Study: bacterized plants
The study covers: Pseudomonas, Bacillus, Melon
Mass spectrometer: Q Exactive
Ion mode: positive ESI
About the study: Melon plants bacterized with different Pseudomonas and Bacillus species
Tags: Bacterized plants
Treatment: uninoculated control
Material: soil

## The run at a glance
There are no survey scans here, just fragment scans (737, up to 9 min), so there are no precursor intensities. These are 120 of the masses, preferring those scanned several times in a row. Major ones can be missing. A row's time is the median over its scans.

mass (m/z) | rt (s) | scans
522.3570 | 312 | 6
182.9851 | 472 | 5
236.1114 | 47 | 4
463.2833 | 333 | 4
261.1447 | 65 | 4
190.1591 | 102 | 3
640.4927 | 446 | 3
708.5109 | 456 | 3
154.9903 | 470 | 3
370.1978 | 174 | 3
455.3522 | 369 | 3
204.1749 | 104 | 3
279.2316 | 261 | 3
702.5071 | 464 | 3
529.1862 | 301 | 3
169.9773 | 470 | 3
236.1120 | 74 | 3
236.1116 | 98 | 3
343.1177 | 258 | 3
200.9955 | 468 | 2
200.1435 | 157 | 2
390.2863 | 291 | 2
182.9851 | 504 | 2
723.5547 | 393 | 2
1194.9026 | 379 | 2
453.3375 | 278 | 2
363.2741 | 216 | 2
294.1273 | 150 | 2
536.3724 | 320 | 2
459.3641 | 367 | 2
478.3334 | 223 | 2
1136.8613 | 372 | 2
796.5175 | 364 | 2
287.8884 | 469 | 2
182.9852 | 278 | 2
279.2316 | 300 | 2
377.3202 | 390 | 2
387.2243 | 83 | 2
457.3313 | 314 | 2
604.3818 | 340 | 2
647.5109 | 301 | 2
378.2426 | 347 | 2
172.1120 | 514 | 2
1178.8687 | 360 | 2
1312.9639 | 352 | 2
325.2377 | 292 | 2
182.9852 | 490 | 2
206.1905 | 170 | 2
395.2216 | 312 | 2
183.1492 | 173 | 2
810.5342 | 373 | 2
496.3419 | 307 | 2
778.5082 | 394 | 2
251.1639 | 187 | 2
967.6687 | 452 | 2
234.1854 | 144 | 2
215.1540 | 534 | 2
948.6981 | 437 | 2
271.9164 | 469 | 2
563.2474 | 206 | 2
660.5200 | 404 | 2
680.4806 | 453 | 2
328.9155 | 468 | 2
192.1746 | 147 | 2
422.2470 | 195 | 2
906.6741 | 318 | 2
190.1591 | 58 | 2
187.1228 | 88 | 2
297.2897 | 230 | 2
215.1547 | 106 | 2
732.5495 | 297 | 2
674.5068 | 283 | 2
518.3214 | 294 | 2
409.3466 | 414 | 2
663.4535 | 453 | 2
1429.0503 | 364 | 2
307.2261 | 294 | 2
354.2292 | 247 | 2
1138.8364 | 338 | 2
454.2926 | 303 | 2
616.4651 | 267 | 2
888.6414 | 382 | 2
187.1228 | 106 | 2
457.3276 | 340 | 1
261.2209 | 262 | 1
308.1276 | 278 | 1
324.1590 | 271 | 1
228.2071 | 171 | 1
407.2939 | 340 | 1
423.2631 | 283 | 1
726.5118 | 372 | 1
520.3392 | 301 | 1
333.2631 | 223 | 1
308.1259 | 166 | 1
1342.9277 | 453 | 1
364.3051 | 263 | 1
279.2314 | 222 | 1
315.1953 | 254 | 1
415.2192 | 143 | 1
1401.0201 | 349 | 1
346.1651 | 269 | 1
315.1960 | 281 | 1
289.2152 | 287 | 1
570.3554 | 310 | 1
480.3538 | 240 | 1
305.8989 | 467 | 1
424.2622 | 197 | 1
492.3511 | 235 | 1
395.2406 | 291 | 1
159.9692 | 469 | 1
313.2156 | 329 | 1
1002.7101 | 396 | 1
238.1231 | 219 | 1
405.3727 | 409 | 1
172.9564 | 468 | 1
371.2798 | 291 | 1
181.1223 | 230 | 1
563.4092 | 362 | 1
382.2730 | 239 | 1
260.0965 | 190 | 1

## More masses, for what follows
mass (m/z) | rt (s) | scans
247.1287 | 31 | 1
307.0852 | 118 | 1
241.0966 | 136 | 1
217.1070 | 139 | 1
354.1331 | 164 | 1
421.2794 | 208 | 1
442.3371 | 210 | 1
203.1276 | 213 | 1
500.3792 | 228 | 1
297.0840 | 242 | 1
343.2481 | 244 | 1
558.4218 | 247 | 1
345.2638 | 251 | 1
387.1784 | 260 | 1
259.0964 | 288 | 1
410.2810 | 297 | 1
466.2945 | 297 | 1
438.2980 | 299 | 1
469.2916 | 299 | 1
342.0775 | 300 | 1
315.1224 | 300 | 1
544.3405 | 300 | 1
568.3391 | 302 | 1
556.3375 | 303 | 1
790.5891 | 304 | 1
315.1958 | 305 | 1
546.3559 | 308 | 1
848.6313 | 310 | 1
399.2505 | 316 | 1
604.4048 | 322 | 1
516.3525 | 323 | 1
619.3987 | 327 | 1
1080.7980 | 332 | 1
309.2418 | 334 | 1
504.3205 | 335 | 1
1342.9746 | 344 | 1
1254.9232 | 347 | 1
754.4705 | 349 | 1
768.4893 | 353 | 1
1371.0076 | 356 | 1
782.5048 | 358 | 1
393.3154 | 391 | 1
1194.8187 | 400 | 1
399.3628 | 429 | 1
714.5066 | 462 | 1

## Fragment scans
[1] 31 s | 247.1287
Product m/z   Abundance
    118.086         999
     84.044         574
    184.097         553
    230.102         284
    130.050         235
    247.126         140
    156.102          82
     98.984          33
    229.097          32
[M+H]+ of C10H18N2O5, probably gamma-glutamylvaline, CC(C)C(NC(=O)CCC(N)C(=O)O)C(=O)O. Likely class: Carboxylic acids and derivatives.
Peaks: 84.044 = C4H6NO+; 118.086 = C5H12NO2+ from *NC(C(=O)O)C(C)C; 130.050 = C5H8NO3+ from *C(=O)CCC(N)C(=O)O; 156.102 = C8H14NO2+ loss of C2H5NO3; 184.097 = C9H14NO3+ loss of CH5NO2; 230.102 = C10H16NO5+ loss of NH3; 247.126 = precursor
Possible structures for C10H18N2O5 [M+H]+ (probability): gamma-glutamylvaline, CC(C)C(NC(=O)CCC(N)C(=O)O)C(=O)O: 0.72; 2-amino-5-[[(1S)-1-carboxybutyl]amino]-5-oxopentanoic acid, CCCC(NC(=O)CCC(N)C(=O)O)C(=O)O: 0.08; something else: 0.20

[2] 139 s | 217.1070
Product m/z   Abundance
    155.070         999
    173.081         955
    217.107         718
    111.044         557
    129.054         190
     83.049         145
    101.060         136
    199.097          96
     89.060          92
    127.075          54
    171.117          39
[M+H]+ of C10H16O5; best candidate, uncertain: Lactone G (AA-DEG), O=C1CCCCC(=O)OCCOCCO1.
Peaks: 83.049 = C5H7O+; 89.060 = C4H9O2+; 101.060 = C5H9O2+; 111.044 = C6H7O2+; 127.075 = C7H11O2+ loss of C3H6O3; 129.054 = C6H9O3+ loss of C4H8O2; 155.070 = C8H11O3+ loss of C2H6O2; 173.081 = C8H13O4+ loss of C2H4O; 199.097 = C10H15O4+ loss of H2O; 217.107 = precursor
Possible structures for C10H16O5 [M+H]+ (probability): Lactone G (AA-DEG), O=C1CCCCC(=O)OCCOCCO1: 0.62; something else: 0.38

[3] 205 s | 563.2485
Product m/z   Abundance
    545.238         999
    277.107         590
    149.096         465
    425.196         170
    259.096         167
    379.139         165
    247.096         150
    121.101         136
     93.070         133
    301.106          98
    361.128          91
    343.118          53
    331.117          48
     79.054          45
[M+H]+ of C29H38O11, probably CC(C)Cc1cc(=O)c2c(O)cc(O)c(C3OC(CO)C(O)C(O)C3OC(=O)C3=CCC(C(C)(C)O)CC3)c2o1. Likely class: Benzopyrans.
Peaks: 79.054 = C6H7+; 93.070 = C7H9+; 149.096 = C10H13O+; 247.096 = C14H15O4+; 259.096 = C15H15O4+; 277.107 = C15H17O5+; 301.106 = C17H17O5+; 331.117 = C18H19O6+; 343.118 = C19H19O6+; 361.128 = C19H21O7+; 379.139 = C19H23O8+; 425.196 = C25H29O6+; 545.238 = C29H37O10+ loss of H2O
Possible structures for C29H38O11 [M+H]+ (probability): CC(C)Cc1cc(=O)c2c(O)cc(O)c(C3OC(CO)C(O)C(O)C3OC(=O)C3=CCC(C(C)(C)O)CC3)c2o1: 0.71; something else: 0.29

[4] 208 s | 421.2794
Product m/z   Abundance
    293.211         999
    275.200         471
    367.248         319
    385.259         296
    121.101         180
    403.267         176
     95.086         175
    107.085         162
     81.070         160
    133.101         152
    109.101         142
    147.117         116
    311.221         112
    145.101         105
Tentatively the lipid MG 18:1;O4 (C21H40O8, [M+H]+).
Peaks: 81.070 = C6H9+; 95.086 = C7H11+; 107.085 = C8H11+; 109.101 = C8H13+; 133.101 = C10H13+; 145.101 = C11H13+; 147.117 = C11H15+; 275.200 = C18H27O2+; 293.211 = C18H29O3+; 311.221 = C18H31O4+; 367.248 = C21H35O5+ loss of 3 H2O; 385.259 = C21H37O6+ loss of 2 H2O; 403.267 = C21H39O7+ loss of H2O

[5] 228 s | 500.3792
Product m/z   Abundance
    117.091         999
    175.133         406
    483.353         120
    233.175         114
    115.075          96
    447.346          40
[M+NH4]+ of C24H50O9, probably PPG (8), CC(O)COC(C)COC(C)COC(C)COC(C)COC(C)COC(C)COC(C)CO. Likely class: Organooxygen compounds.
Peaks: 115.075 = C6H11O2+; 117.091 = C6H13O2+; 175.133 = C9H19O3+; 233.175 = C12H25O4+; 483.353 = C24H51O9+ loss of NH3
Possible structures for C24H50O9 [M+NH4]+ (probability): PPG (8), CC(O)COC(C)COC(C)COC(C)COC(C)COC(C)COC(C)COC(C)CO: 0.77; OCCCOCCCOCCCOCCCOCCCOCCCOCCCOCCCO: 0.05; CC(O)COC(C)COC(C)COC(C)COCC(C)OCC(C)OCC(C)OCC(C)O: 0.04; something else: 0.14

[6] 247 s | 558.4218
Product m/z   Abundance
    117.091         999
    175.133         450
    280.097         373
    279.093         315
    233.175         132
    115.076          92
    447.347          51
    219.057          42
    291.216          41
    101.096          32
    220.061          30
[M+NH4]+ of C27H56O10; probably PPG (9), CC(O)COC(C)COC(C)COC(C)COC(C)COC(C)COC(C)COC(C)COC(C)CO or a near isomer. Likely class: Organooxygen compounds.
Peaks: 115.076 = C6H11O2+; 117.091 = C6H13O2+; 175.133 = C9H19O3+; 233.175 = C12H25O4+; 291.216 = C15H31O5+
Possible structures for C27H56O10 [M+NH4]+ (probability): PPG (9), CC(O)COC(C)COC(C)COC(C)COC(C)COC(C)COC(C)COC(C)COC(C)CO: 0.40; something else: 0.60

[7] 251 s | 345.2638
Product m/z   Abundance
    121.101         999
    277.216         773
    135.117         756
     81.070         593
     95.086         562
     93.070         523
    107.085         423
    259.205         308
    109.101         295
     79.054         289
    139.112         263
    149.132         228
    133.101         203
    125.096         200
Tentatively the lipid FA 18:1;O3 methyl ester (C19H36O5, [M+H]+).
Peaks: 79.054 = C6H7+; 81.070 = C6H9+; 93.070 = C7H9+; 95.086 = C7H11+; 107.085 = C8H11+; 109.101 = C8H13+; 125.096 = C8H13O+; 133.101 = C10H13+; 135.117 = C10H15+; 139.112 = C9H15O+; 149.132 = C11H17+; 259.205 = C18H27O+; 277.216 = C18H29O2+

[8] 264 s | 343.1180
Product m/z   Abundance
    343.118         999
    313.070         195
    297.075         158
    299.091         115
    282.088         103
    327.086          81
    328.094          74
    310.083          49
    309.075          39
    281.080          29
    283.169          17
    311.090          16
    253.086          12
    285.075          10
Neutral formula C19H18O6 ([M+H]+); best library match 7,3',4',5'-tetramethoxyflavone, SMILES COc1ccc2c(=O)cc(-c3cc(OC)c(OC)c(OC)c3)oc2c1. Ambiguous: zapotin (COc1cccc(OC)c1-c1cc(=O)c2c(OC)c(OC)ccc2o1) fits too.
Peaks: 253.086 = C16H13O3+ loss of C3H6O3; 281.080 = C17H13O4+ loss of C2H6O2; 282.088 = C17H14O4+•; 285.075 = C16H13O5+ loss of C3H6O; 297.075 = C17H13O5+ loss of C2H6O; 299.091 = C17H15O5+ loss of C2H4O; 309.075 = C18H13O5+; 310.083 = C18H14O5+•; 313.070 = C17H13O6+ loss of C2H6; 327.086 = C18H15O6+ loss of CH4; 328.094 = C18H16O6+•; 343.118 = precursor

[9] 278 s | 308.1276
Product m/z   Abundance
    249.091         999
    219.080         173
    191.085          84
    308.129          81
N-acetylanonaine, C19H17NO3, [M+H]+, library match (level 2). SMILES CC(=O)N1CCc2cc3c(c4c2C1Cc1ccccc1-4)OCO3.
Peaks: 191.085 = C15H11+; 219.080 = C16H11O+ loss of C3H7NO2; 249.091 = C17H13O2+ loss of C2H5NO; 308.129 = precursor

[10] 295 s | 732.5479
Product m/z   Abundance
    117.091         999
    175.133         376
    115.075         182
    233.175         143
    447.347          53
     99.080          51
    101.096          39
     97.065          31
[M+NH4]+ of C36H74O13, probably PPG (12), CC(O)COC(C)COC(C)COC(C)COC(C)COC(C)COC(C)COC(C)COC(C)COC(C)COC(C)COC(C)CO. Likely class: Organooxygen compounds.
Peaks: 99.080 = C6H11O+; 115.075 = C6H11O2+; 117.091 = C6H13O2+; 175.133 = C9H19O3+; 233.175 = C12H25O4+
Possible structures for C36H74O13 [M+NH4]+ (probability): PPG (12), CC(O)COC(C)COC(C)COC(C)COC(C)COC(C)COC(C)COC(C)COC(C)COC(C)COC(C)COC(C)CO: 0.89; something else: 0.11

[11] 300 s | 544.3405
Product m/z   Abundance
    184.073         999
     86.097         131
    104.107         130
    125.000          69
Lipid: LPC 20:4 (C28H50NO7P, [M+H]+). The chain is known only by its carbons and double bonds.
Peaks: 86.097 = C5H12N+; 104.107 = C5H14NO+; 125.000 = C2H6O4P+; 184.073 = C5H15NO4P+

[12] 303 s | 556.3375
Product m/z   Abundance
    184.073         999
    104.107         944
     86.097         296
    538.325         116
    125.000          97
LPC 21:5, C29H50NO7P, [M+H]+; lysophosphatidylcholine by its class-specific fragments.
Peaks: 86.097 = C5H12N+; 104.107 = C5H14NO+; 125.000 = C2H6O4P+; 184.073 = C5H15NO4P+

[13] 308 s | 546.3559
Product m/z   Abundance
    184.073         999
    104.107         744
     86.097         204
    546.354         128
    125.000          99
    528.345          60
Fragments are those of a lysophosphatidylcholine. Mass fits LPC 20:3, C28H52NO7P, as [M+H]+.
Peaks: 86.097 = C5H12N+; 104.107 = C5H14NO+; 125.000 = C2H6O4P+; 184.073 = C5H15NO4P+; 528.345 = C28H51NO6P+ loss of H2O; 546.354 = precursor

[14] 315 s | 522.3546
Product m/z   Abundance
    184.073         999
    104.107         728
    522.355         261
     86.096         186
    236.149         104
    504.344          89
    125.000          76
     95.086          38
lysophosphatidylcholine; LPC 18:1; C26H52NO7P; [M+H]+.
Peaks: 86.096 = C5H12N+; 104.107 = C5H14NO+; 125.000 = C2H6O4P+; 184.073 = C5H15NO4P+; 504.344 = C26H51NO6P+ loss of H2O; 522.355 = precursor

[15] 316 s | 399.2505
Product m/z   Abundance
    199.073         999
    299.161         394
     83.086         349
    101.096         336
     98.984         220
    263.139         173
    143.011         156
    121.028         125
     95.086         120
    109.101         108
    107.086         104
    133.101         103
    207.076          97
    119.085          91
[M+H]+ of C18H39O7P, probably Tri(butoxyethyl)phosphate, CCCCOCCOP(=O)(OCCOCCCC)OCCOCCCC. Likely class: Organic phosphoric acids and derivatives.
Peaks: 83.086 = C6H11+; 95.086 = C7H11+; 98.984 = H4O4P+; 101.096 = C6H13O+ from *CCOCCCC; 107.086 = C8H11+; 109.101 = C8H13+; 119.085 = C9H11+; 121.028 = C7H5O2+; 133.101 = C10H13+; 143.011 = C2H8O5P+; 199.073 = C6H16O5P+; 299.161 = C12H28O6P+ from *OP(=O)(OCCOCCCC)OCCOCCCC
Possible structures for C18H39O7P [M+H]+ (probability): Tri(butoxyethyl)phosphate, CCCCOCCOP(=O)(OCCOCCCC)OCCOCCCC: 0.82; something else: 0.18

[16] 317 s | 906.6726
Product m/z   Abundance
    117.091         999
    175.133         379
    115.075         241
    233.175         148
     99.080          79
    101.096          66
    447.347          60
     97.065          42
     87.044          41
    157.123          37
[M+NH4]+ of C45H92O16, probably CC(O)COC(C)COC(C)COC(C)COC(C)COC(C)COC(C)COC(C)COC(C)COC(C)COC(C)COC(C)COC(C)COC(C)COC(C)CO. Likely class: Organooxygen compounds.
Peaks: 87.044 = C4H7O2+; 97.065 = C6H9O+; 99.080 = C6H11O+; 101.096 = C6H13O+; 115.075 = C6H11O2+; 117.091 = C6H13O2+; 175.133 = C9H19O3+; 233.175 = C12H25O4+; 447.347 = C28H47O4+
Possible structures for C45H92O16 [M+NH4]+ (probability): CC(O)COC(C)COC(C)COC(C)COC(C)COC(C)COC(C)COC(C)COC(C)COC(C)COC(C)COC(C)COC(C)COC(C)COC(C)CO: 0.77; something else: 0.23

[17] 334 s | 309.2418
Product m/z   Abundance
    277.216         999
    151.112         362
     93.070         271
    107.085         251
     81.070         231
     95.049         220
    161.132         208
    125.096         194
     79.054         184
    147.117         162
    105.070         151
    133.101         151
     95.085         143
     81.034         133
Probably FA 18:3;O methyl ester, C19H32O3, as [M+H]+.
Peaks: 79.054 = C6H7+; 81.034 = C5H5O+; 81.070 = C6H9+; 93.070 = C7H9+; 95.049 = C6H7O+; 95.085 = C7H11+; 105.070 = C8H9+; 107.085 = C8H11+; 125.096 = C8H13O+; 133.101 = C10H13+; 147.117 = C11H15+; 151.112 = C10H15O+; 161.132 = C12H17+; 277.216 = C18H29O2+ loss of CH4O

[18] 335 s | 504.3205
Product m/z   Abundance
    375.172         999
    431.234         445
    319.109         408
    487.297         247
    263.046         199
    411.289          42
[M+NH4]+ of C29H43O4P; best candidate, uncertain: CC(C)(C)c1cc2c(c(C(C)(C)C)c1)OP(=O)(O)Oc1c(cc(C(C)(C)C)cc1C(C)(C)C)C2.
Peaks: 263.046 = C13H12O4P+; 319.109 = C17H20O4P+; 375.172 = C21H28O4P+; 431.234 = C25H36O4P+ loss of C4H11N; 487.297 = C29H44O4P+ loss of NH3
Possible structures for C29H43O4P [M+NH4]+ (probability): CC(C)(C)c1cc2c(c(C(C)(C)C)c1)OP(=O)(O)Oc1c(cc(C(C)(C)C)cc1C(C)(C)C)C2: 0.63; something else: 0.37

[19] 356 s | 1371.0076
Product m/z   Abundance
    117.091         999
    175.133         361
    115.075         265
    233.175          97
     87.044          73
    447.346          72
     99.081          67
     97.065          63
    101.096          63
[M+NH4]+ of C69H140O24, probably CC(O)COC(C)COC(C)COC(C)COC(C)COC(C)COC(C)COC(C)COC(C)COC(C)COC(C)COC(C)COC(C)COC(C)COC(C)COC(C)COC(C)COC(C)COC(C)COC(C)COC(C)COC(C)COC(C)CO.
Peaks: 87.044 = C4H7O2+; 97.065 = C6H9O+; 99.081 = C6H11O+; 101.096 = C6H13O+; 115.075 = C6H11O2+; 117.091 = C6H13O2+; 175.133 = C9H19O3+; 233.175 = C12H25O4+; 447.346 = C28H47O4+
Possible structures for C69H140O24 [M+NH4]+ (probability): CC(O)COC(C)COC(C)COC(C)COC(C)COC(C)COC(C)COC(C)COC(C)COC(C)COC(C)COC(C)COC(C)COC(C)COC(C)COC(C)COC(C)COC(C)COC(C)COC(C)COC(C)COC(C)COC(C)CO: 0.71; something else: 0.29

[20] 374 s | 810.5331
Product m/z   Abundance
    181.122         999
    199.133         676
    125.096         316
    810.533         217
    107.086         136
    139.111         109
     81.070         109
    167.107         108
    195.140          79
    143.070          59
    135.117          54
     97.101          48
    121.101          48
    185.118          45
[M+NH4]+ of C44H72O12; a weak lead is CCC1CC2CCC(O2)C(C)C(=O)OC(C(C)C)CC2CCC(O2)C(C)C(=O)OC(CC)CC2CCC(O2)C(C)C(=O)OC(C)CC2CCC(O2)C(C)C(=O)O1 or something close to it.
Peaks: 81.070 = C6H9+; 97.101 = C7H13+; 107.086 = C8H11+; 125.096 = C8H13O+; 135.117 = C10H15+; 139.111 = C9H15O+; 143.070 = C7H11O3+; 167.107 = C10H15O2+; 181.122 = C11H17O2+; 185.118 = C10H17O3+; 199.133 = C11H19O3+; 810.533 = precursor

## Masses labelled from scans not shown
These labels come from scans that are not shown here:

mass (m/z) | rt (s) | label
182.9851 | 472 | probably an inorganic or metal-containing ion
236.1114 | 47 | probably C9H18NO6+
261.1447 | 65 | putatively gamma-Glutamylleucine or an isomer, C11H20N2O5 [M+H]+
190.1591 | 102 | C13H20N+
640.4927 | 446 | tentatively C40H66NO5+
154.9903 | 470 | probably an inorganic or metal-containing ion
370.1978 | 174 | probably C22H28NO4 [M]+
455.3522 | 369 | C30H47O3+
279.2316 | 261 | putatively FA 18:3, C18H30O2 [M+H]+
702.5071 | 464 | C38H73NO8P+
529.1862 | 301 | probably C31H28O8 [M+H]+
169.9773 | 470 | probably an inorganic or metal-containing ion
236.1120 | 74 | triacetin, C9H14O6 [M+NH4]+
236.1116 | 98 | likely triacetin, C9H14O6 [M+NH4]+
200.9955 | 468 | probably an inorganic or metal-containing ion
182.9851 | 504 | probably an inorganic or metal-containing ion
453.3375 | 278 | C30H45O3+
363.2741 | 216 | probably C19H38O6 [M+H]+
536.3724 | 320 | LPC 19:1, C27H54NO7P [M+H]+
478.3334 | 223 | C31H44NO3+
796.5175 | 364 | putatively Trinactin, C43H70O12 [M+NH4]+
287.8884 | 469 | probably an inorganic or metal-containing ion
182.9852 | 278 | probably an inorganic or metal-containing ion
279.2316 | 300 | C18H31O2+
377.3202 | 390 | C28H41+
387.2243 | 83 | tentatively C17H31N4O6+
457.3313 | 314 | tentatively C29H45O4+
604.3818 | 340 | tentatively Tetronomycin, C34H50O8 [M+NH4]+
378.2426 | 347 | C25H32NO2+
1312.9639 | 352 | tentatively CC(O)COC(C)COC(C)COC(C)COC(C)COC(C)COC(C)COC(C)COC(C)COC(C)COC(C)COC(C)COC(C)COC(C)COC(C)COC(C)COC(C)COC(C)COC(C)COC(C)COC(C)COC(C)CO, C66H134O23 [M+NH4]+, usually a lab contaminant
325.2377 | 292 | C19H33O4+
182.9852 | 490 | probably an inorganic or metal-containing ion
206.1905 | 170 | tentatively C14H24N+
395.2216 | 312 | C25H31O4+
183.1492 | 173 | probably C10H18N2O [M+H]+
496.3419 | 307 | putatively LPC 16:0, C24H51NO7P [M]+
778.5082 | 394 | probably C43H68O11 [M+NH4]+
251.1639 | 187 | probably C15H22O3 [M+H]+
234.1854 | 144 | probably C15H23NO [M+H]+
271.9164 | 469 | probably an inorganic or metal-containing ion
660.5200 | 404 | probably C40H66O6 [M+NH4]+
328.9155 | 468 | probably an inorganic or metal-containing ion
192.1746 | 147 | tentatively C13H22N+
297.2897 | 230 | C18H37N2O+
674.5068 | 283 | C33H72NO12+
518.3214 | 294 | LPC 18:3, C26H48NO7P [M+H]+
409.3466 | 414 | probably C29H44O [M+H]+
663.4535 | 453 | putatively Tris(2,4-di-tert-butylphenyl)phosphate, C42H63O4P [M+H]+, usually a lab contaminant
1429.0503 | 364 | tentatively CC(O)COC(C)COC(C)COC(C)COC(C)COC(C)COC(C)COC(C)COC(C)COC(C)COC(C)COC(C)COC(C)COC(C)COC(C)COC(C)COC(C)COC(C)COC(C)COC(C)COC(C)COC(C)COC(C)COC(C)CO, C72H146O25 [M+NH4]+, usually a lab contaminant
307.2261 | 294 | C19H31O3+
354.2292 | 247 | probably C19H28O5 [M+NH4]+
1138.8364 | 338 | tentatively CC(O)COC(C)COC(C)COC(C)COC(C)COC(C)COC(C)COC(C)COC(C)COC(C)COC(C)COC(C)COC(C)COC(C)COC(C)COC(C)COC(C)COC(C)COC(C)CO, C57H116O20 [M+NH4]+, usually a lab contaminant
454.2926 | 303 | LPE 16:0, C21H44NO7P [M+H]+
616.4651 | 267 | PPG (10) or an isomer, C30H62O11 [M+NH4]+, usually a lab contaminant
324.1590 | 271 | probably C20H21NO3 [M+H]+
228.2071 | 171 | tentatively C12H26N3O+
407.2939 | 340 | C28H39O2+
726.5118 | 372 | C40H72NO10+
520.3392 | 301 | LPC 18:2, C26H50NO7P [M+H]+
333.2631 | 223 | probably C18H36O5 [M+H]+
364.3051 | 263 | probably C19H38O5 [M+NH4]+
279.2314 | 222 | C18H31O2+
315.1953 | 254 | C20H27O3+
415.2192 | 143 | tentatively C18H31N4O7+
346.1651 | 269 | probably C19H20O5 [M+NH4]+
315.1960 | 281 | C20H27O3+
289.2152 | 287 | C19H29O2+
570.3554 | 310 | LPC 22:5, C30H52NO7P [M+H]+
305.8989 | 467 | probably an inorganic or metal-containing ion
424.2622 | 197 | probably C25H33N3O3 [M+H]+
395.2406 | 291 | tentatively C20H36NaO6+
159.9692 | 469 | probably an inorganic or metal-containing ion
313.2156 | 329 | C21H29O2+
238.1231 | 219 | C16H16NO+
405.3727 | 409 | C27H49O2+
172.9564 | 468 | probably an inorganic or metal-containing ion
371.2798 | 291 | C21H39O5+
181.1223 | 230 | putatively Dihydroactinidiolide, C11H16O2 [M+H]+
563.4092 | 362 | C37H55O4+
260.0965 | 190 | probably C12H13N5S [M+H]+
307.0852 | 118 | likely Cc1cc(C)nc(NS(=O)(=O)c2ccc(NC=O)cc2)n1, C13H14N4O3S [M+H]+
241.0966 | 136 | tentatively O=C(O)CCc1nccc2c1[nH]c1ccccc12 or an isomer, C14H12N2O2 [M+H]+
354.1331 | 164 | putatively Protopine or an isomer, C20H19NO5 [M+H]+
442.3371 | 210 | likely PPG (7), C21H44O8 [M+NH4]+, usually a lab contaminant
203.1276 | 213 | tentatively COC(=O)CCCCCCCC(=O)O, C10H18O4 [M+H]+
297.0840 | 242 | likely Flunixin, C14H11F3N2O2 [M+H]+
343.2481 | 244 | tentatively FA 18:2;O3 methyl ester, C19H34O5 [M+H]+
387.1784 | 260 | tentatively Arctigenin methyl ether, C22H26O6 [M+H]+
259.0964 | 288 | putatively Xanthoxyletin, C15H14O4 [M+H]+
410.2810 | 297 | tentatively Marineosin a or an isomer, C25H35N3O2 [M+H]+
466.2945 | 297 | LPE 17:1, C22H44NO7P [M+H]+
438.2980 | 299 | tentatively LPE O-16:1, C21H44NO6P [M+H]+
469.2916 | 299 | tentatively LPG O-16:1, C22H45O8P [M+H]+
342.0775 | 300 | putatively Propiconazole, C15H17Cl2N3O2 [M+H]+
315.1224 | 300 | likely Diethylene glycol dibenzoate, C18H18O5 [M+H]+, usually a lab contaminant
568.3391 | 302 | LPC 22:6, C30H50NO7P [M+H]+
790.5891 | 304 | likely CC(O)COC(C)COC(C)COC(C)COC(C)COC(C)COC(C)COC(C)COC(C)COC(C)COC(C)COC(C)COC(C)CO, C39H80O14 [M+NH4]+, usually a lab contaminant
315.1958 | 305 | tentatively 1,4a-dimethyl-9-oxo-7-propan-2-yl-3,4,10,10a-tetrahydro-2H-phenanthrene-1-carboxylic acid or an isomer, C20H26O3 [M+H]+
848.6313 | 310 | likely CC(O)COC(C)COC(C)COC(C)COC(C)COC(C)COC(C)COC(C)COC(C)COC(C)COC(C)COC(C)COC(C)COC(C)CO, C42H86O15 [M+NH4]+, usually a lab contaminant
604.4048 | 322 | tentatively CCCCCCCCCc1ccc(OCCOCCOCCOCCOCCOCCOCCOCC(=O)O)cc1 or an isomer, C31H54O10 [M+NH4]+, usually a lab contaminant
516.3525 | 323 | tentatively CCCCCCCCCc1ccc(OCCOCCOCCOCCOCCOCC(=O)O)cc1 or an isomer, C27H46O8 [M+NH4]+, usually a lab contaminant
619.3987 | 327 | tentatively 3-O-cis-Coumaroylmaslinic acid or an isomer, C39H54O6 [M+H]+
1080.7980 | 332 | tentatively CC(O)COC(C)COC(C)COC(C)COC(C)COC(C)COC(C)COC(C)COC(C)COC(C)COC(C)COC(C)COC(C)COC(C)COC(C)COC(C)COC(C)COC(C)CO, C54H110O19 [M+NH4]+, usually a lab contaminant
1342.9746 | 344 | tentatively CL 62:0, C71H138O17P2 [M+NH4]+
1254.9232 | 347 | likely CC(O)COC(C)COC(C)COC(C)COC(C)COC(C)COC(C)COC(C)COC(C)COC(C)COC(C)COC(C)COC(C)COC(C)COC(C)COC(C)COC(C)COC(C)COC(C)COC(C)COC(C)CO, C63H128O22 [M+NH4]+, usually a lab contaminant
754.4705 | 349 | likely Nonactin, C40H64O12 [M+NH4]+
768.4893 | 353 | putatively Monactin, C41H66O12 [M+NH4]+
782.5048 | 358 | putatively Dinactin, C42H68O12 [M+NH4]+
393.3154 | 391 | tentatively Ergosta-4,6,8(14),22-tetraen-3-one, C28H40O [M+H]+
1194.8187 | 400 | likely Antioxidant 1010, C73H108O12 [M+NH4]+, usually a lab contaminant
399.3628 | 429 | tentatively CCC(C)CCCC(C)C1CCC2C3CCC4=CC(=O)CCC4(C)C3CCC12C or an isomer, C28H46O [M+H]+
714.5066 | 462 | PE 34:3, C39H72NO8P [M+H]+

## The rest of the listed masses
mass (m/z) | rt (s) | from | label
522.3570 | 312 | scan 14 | LPC 18:1, C26H52NO7P [M+H]+
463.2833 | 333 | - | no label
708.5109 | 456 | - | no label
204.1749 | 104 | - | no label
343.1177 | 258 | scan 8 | putatively 7,3',4',5'-tetramethoxyflavone or an isomer, C19H18O6 [M+H]+
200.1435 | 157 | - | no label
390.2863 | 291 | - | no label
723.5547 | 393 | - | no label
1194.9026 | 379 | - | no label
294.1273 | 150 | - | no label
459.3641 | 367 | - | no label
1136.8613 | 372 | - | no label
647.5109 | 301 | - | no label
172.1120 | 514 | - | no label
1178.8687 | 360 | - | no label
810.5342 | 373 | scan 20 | tentatively CCC1CC2CCC(O2)C(C)C(=O)OC(C(C)C)CC2CCC(O2)C(C)C(=O)OC(CC)CC2CCC(O2)C(C)C(=O)OC(C)CC2CCC(O2)C(C)C(=O)O1 or an isomer, C44H72O12 [M+NH4]+
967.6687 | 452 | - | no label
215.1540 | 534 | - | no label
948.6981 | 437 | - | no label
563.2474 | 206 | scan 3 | likely CC(C)Cc1cc(=O)c2c(O)cc(O)c(C3OC(CO)C(O)C(O)C3OC(=O)C3=CCC(C(C)(C)O)CC3)c2o1, C29H38O11 [M+H]+
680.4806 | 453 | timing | probably [M+NH4]+ of the molecule that gives 663.4535 (putatively Tris(2,4-di-tert-butylphenyl)phosphate), usually a lab contaminant
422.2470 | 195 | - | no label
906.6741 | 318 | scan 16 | likely CC(O)COC(C)COC(C)COC(C)COC(C)COC(C)COC(C)COC(C)COC(C)COC(C)COC(C)COC(C)COC(C)COC(C)COC(C)CO, C45H92O16 [M+NH4]+, usually a lab contaminant
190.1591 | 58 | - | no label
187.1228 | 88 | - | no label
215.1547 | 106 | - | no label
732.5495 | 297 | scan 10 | likely PPG (12), C36H74O13 [M+NH4]+, usually a lab contaminant
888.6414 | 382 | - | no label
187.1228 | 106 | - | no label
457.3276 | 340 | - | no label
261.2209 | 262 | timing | probably [M+H-H2O]+ of the molecule that gives 279.2316 (putatively FA 18:3)
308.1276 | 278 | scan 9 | putatively N-acetylanonaine, C19H17NO3 [M+H]+
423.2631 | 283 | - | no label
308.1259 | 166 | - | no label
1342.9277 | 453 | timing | probably [2M+NH4]+ of the molecule that gives 663.4535 (putatively Tris(2,4-di-tert-butylphenyl)phosphate), usually a lab contaminant
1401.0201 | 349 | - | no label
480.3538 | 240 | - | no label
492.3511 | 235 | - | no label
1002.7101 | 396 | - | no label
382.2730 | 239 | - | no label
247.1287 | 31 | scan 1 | likely gamma-glutamylvaline, C10H18N2O5 [M+H]+
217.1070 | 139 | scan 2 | tentatively Lactone G (AA-DEG), C10H16O5 [M+H]+, usually a lab contaminant
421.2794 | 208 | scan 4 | tentatively MG 18:1;O4, C21H40O8 [M+H]+
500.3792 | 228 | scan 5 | likely PPG (8), C24H50O9 [M+NH4]+, usually a lab contaminant
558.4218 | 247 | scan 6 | likely PPG (9) or an isomer, C27H56O10 [M+NH4]+, usually a lab contaminant
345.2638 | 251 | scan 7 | tentatively FA 18:1;O3 methyl ester, C19H36O5 [M+H]+
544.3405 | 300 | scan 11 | LPC 20:4, C28H50NO7P [M+H]+
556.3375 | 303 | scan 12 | LPC 21:5, C29H50NO7P [M+H]+
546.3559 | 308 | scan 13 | LPC 20:3, C28H52NO7P [M+H]+
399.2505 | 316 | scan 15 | likely Tri(butoxyethyl)phosphate, C18H39O7P [M+H]+, usually a lab contaminant
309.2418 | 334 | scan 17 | likely FA 18:3;O methyl ester, C19H32O3 [M+H]+
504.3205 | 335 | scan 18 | tentatively CC(C)(C)c1cc2c(c(C(C)(C)C)c1)OP(=O)(O)Oc1c(cc(C(C)(C)C)cc1C(C)(C)C)C2, C29H43O4P [M+NH4]+, usually a lab contaminant
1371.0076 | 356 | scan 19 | likely CC(O)COC(C)COC(C)COC(C)COC(C)COC(C)COC(C)COC(C)COC(C)COC(C)COC(C)COC(C)COC(C)COC(C)COC(C)COC(C)COC(C)COC(C)COC(C)COC(C)COC(C)COC(C)COC(C)CO, C69H140O24 [M+NH4]+, usually a lab contaminant

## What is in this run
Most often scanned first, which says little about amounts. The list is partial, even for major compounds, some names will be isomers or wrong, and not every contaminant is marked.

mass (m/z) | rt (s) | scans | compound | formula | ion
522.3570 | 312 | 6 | LPC 18:1 | C26H52NO7P | [M+H]+
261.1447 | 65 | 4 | putatively gamma-Glutamylleucine or an isomer | C11H20N2O5 | [M+H]+
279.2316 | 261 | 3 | putatively FA 18:3 | C18H30O2 | [M+H]+
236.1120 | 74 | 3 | triacetin | C9H14O6 | [M+NH4]+
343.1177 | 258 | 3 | putatively 7,3',4',5'-tetramethoxyflavone or an isomer | C19H18O6 | [M+H]+
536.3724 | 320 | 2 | LPC 19:1 | C27H54NO7P | [M+H]+
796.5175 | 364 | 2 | putatively Trinactin | C43H70O12 | [M+NH4]+
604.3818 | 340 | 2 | tentatively Tetronomycin | C34H50O8 | [M+NH4]+
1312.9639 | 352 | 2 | tentatively CC(O)COC(C)COC(C)COC(C)COC(C)COC(C)COC(C)COC(C)COC(C)COC(C)COC(C)COC(C)COC(C)COC(C)COC(C)COC(C)COC(C)COC(C)COC(C)COC(C)COC(C)COC(C)CO, usually a lab contaminant | C66H134O23 | [M+NH4]+
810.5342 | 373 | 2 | tentatively CCC1CC2CCC(O2)C(C)C(=O)OC(C(C)C)CC2CCC(O2)C(C)C(=O)OC(CC)CC2CCC(O2)C(C)C(=O)OC(C)CC2CCC(O2)C(C)C(=O)O1 or an isomer | C44H72O12 | [M+NH4]+
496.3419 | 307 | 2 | putatively LPC 16:0 | C24H51NO7P | [M]+
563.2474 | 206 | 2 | likely CC(C)Cc1cc(=O)c2c(O)cc(O)c(C3OC(CO)C(O)C(O)C3OC(=O)C3=CCC(C(C)(C)O)CC3)c2o1 | C29H38O11 | [M+H]+
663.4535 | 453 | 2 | putatively Tris(2,4-di-tert-butylphenyl)phosphate, usually a lab contaminant | C42H63O4P | [M+H]+
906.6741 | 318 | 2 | likely CC(O)COC(C)COC(C)COC(C)COC(C)COC(C)COC(C)COC(C)COC(C)COC(C)COC(C)COC(C)COC(C)COC(C)COC(C)CO, usually a lab contaminant | C45H92O16 | [M+NH4]+
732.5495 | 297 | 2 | likely PPG (12), usually a lab contaminant | C36H74O13 | [M+NH4]+
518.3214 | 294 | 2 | LPC 18:3 | C26H48NO7P | [M+H]+
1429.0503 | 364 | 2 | tentatively CC(O)COC(C)COC(C)COC(C)COC(C)COC(C)COC(C)COC(C)COC(C)COC(C)COC(C)COC(C)COC(C)COC(C)COC(C)COC(C)COC(C)COC(C)COC(C)COC(C)COC(C)COC(C)COC(C)COC(C)CO, usually a lab contaminant | C72H146O25 | [M+NH4]+
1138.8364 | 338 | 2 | tentatively CC(O)COC(C)COC(C)COC(C)COC(C)COC(C)COC(C)COC(C)COC(C)COC(C)COC(C)COC(C)COC(C)COC(C)COC(C)COC(C)COC(C)COC(C)COC(C)CO, usually a lab contaminant | C57H116O20 | [M+NH4]+
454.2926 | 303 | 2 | LPE 16:0 | C21H44NO7P | [M+H]+
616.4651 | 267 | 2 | PPG (10) or an isomer, usually a lab contaminant | C30H62O11 | [M+NH4]+
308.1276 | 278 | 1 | putatively N-acetylanonaine | C19H17NO3 | [M+H]+
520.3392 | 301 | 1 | LPC 18:2 | C26H50NO7P | [M+H]+
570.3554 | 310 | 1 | LPC 22:5 | C30H52NO7P | [M+H]+
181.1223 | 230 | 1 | putatively Dihydroactinidiolide | C11H16O2 | [M+H]+
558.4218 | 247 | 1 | likely PPG (9) or an isomer, usually a lab contaminant | C27H56O10 | [M+NH4]+
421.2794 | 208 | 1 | tentatively MG 18:1;O4 | C21H40O8 | [M+H]+
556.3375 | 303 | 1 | LPC 21:5 | C29H50NO7P | [M+H]+
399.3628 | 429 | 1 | tentatively CCC(C)CCCC(C)C1CCC2C3CCC4=CC(=O)CCC4(C)C3CCC12C or an isomer | C28H46O | [M+H]+
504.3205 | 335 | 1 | tentatively CC(C)(C)c1cc2c(c(C(C)(C)C)c1)OP(=O)(O)Oc1c(cc(C(C)(C)C)cc1C(C)(C)C)C2, usually a lab contaminant | C29H43O4P | [M+NH4]+
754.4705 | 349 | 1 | likely Nonactin | C40H64O12 | [M+NH4]+
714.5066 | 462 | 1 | PE 34:3 | C39H72NO8P | [M+H]+
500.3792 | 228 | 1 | likely PPG (8), usually a lab contaminant | C24H50O9 | [M+NH4]+
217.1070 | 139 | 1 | tentatively Lactone G (AA-DEG), usually a lab contaminant | C10H16O5 | [M+H]+
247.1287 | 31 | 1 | likely gamma-glutamylvaline | C10H18N2O5 | [M+H]+
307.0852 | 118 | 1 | likely Cc1cc(C)nc(NS(=O)(=O)c2ccc(NC=O)cc2)n1 | C13H14N4O3S | [M+H]+
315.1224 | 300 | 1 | likely Diethylene glycol dibenzoate, usually a lab contaminant | C18H18O5 | [M+H]+
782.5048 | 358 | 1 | putatively Dinactin | C42H68O12 | [M+NH4]+
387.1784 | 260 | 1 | tentatively Arctigenin methyl ether | C22H26O6 | [M+H]+
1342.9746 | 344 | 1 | tentatively CL 62:0 | C71H138O17P2 | [M+NH4]+
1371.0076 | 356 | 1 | likely CC(O)COC(C)COC(C)COC(C)COC(C)COC(C)COC(C)COC(C)COC(C)COC(C)COC(C)COC(C)COC(C)COC(C)COC(C)COC(C)COC(C)COC(C)COC(C)COC(C)COC(C)COC(C)COC(C)CO, usually a lab contaminant | C69H140O24 | [M+NH4]+
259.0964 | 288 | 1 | putatively Xanthoxyletin | C15H14O4 | [M+H]+
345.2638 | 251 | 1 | tentatively FA 18:1;O3 methyl ester | C19H36O5 | [M+H]+
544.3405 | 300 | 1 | LPC 20:4 | C28H50NO7P | [M+H]+
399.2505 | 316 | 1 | likely Tri(butoxyethyl)phosphate, usually a lab contaminant | C18H39O7P | [M+H]+
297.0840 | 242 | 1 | likely Flunixin | C14H11F3N2O2 | [M+H]+
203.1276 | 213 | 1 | tentatively COC(=O)CCCCCCCC(=O)O | C10H18O4 | [M+H]+
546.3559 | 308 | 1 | LPC 20:3 | C28H52NO7P | [M+H]+
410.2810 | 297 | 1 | tentatively Marineosin a or an isomer | C25H35N3O2 | [M+H]+
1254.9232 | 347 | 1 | likely CC(O)COC(C)COC(C)COC(C)COC(C)COC(C)COC(C)COC(C)COC(C)COC(C)COC(C)COC(C)COC(C)COC(C)COC(C)COC(C)COC(C)COC(C)COC(C)COC(C)COC(C)CO, usually a lab contaminant | C63H128O22 | [M+NH4]+
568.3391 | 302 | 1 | LPC 22:6 | C30H50NO7P | [M+H]+
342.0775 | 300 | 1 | putatively Propiconazole | C15H17Cl2N3O2 | [M+H]+
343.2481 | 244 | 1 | tentatively FA 18:2;O3 methyl ester | C19H34O5 | [M+H]+
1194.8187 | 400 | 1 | likely Antioxidant 1010, usually a lab contaminant | C73H108O12 | [M+NH4]+
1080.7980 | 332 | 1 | tentatively CC(O)COC(C)COC(C)COC(C)COC(C)COC(C)COC(C)COC(C)COC(C)COC(C)COC(C)COC(C)COC(C)COC(C)COC(C)COC(C)COC(C)COC(C)CO, usually a lab contaminant | C54H110O19 | [M+NH4]+
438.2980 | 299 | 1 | tentatively LPE O-16:1 | C21H44NO6P | [M+H]+
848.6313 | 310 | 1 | likely CC(O)COC(C)COC(C)COC(C)COC(C)COC(C)COC(C)COC(C)COC(C)COC(C)COC(C)COC(C)COC(C)COC(C)CO, usually a lab contaminant | C42H86O15 | [M+NH4]+
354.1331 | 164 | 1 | putatively Protopine or an isomer | C20H19NO5 | [M+H]+
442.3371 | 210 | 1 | likely PPG (7), usually a lab contaminant | C21H44O8 | [M+NH4]+
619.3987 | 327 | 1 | tentatively 3-O-cis-Coumaroylmaslinic acid or an isomer | C39H54O6 | [M+H]+
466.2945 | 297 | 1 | LPE 17:1 | C22H44NO7P | [M+H]+
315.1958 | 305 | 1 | tentatively 1,4a-dimethyl-9-oxo-7-propan-2-yl-3,4,10,10a-tetrahydro-2H-phenanthrene-1-carboxylic acid or an isomer | C20H26O3 | [M+H]+
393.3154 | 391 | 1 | tentatively Ergosta-4,6,8(14),22-tetraen-3-one | C28H40O | [M+H]+
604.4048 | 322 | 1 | tentatively CCCCCCCCCc1ccc(OCCOCCOCCOCCOCCOCCOCCOCC(=O)O)cc1 or an isomer, usually a lab contaminant | C31H54O10 | [M+NH4]+
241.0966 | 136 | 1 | tentatively O=C(O)CCc1nccc2c1[nH]c1ccccc12 or an isomer | C14H12N2O2 | [M+H]+
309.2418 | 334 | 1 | likely FA 18:3;O methyl ester | C19H32O3 | [M+H]+
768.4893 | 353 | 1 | putatively Monactin | C41H66O12 | [M+NH4]+
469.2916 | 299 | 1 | tentatively LPG O-16:1 | C22H45O8P | [M+H]+
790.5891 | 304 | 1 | likely CC(O)COC(C)COC(C)COC(C)COC(C)COC(C)COC(C)COC(C)COC(C)COC(C)COC(C)COC(C)COC(C)CO, usually a lab contaminant | C39H80O14 | [M+NH4]+
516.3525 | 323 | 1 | tentatively CCCCCCCCCc1ccc(OCCOCCOCCOCCOCCOCC(=O)O)cc1 or an isomer, usually a lab contaminant | C27H46O8 | [M+NH4]+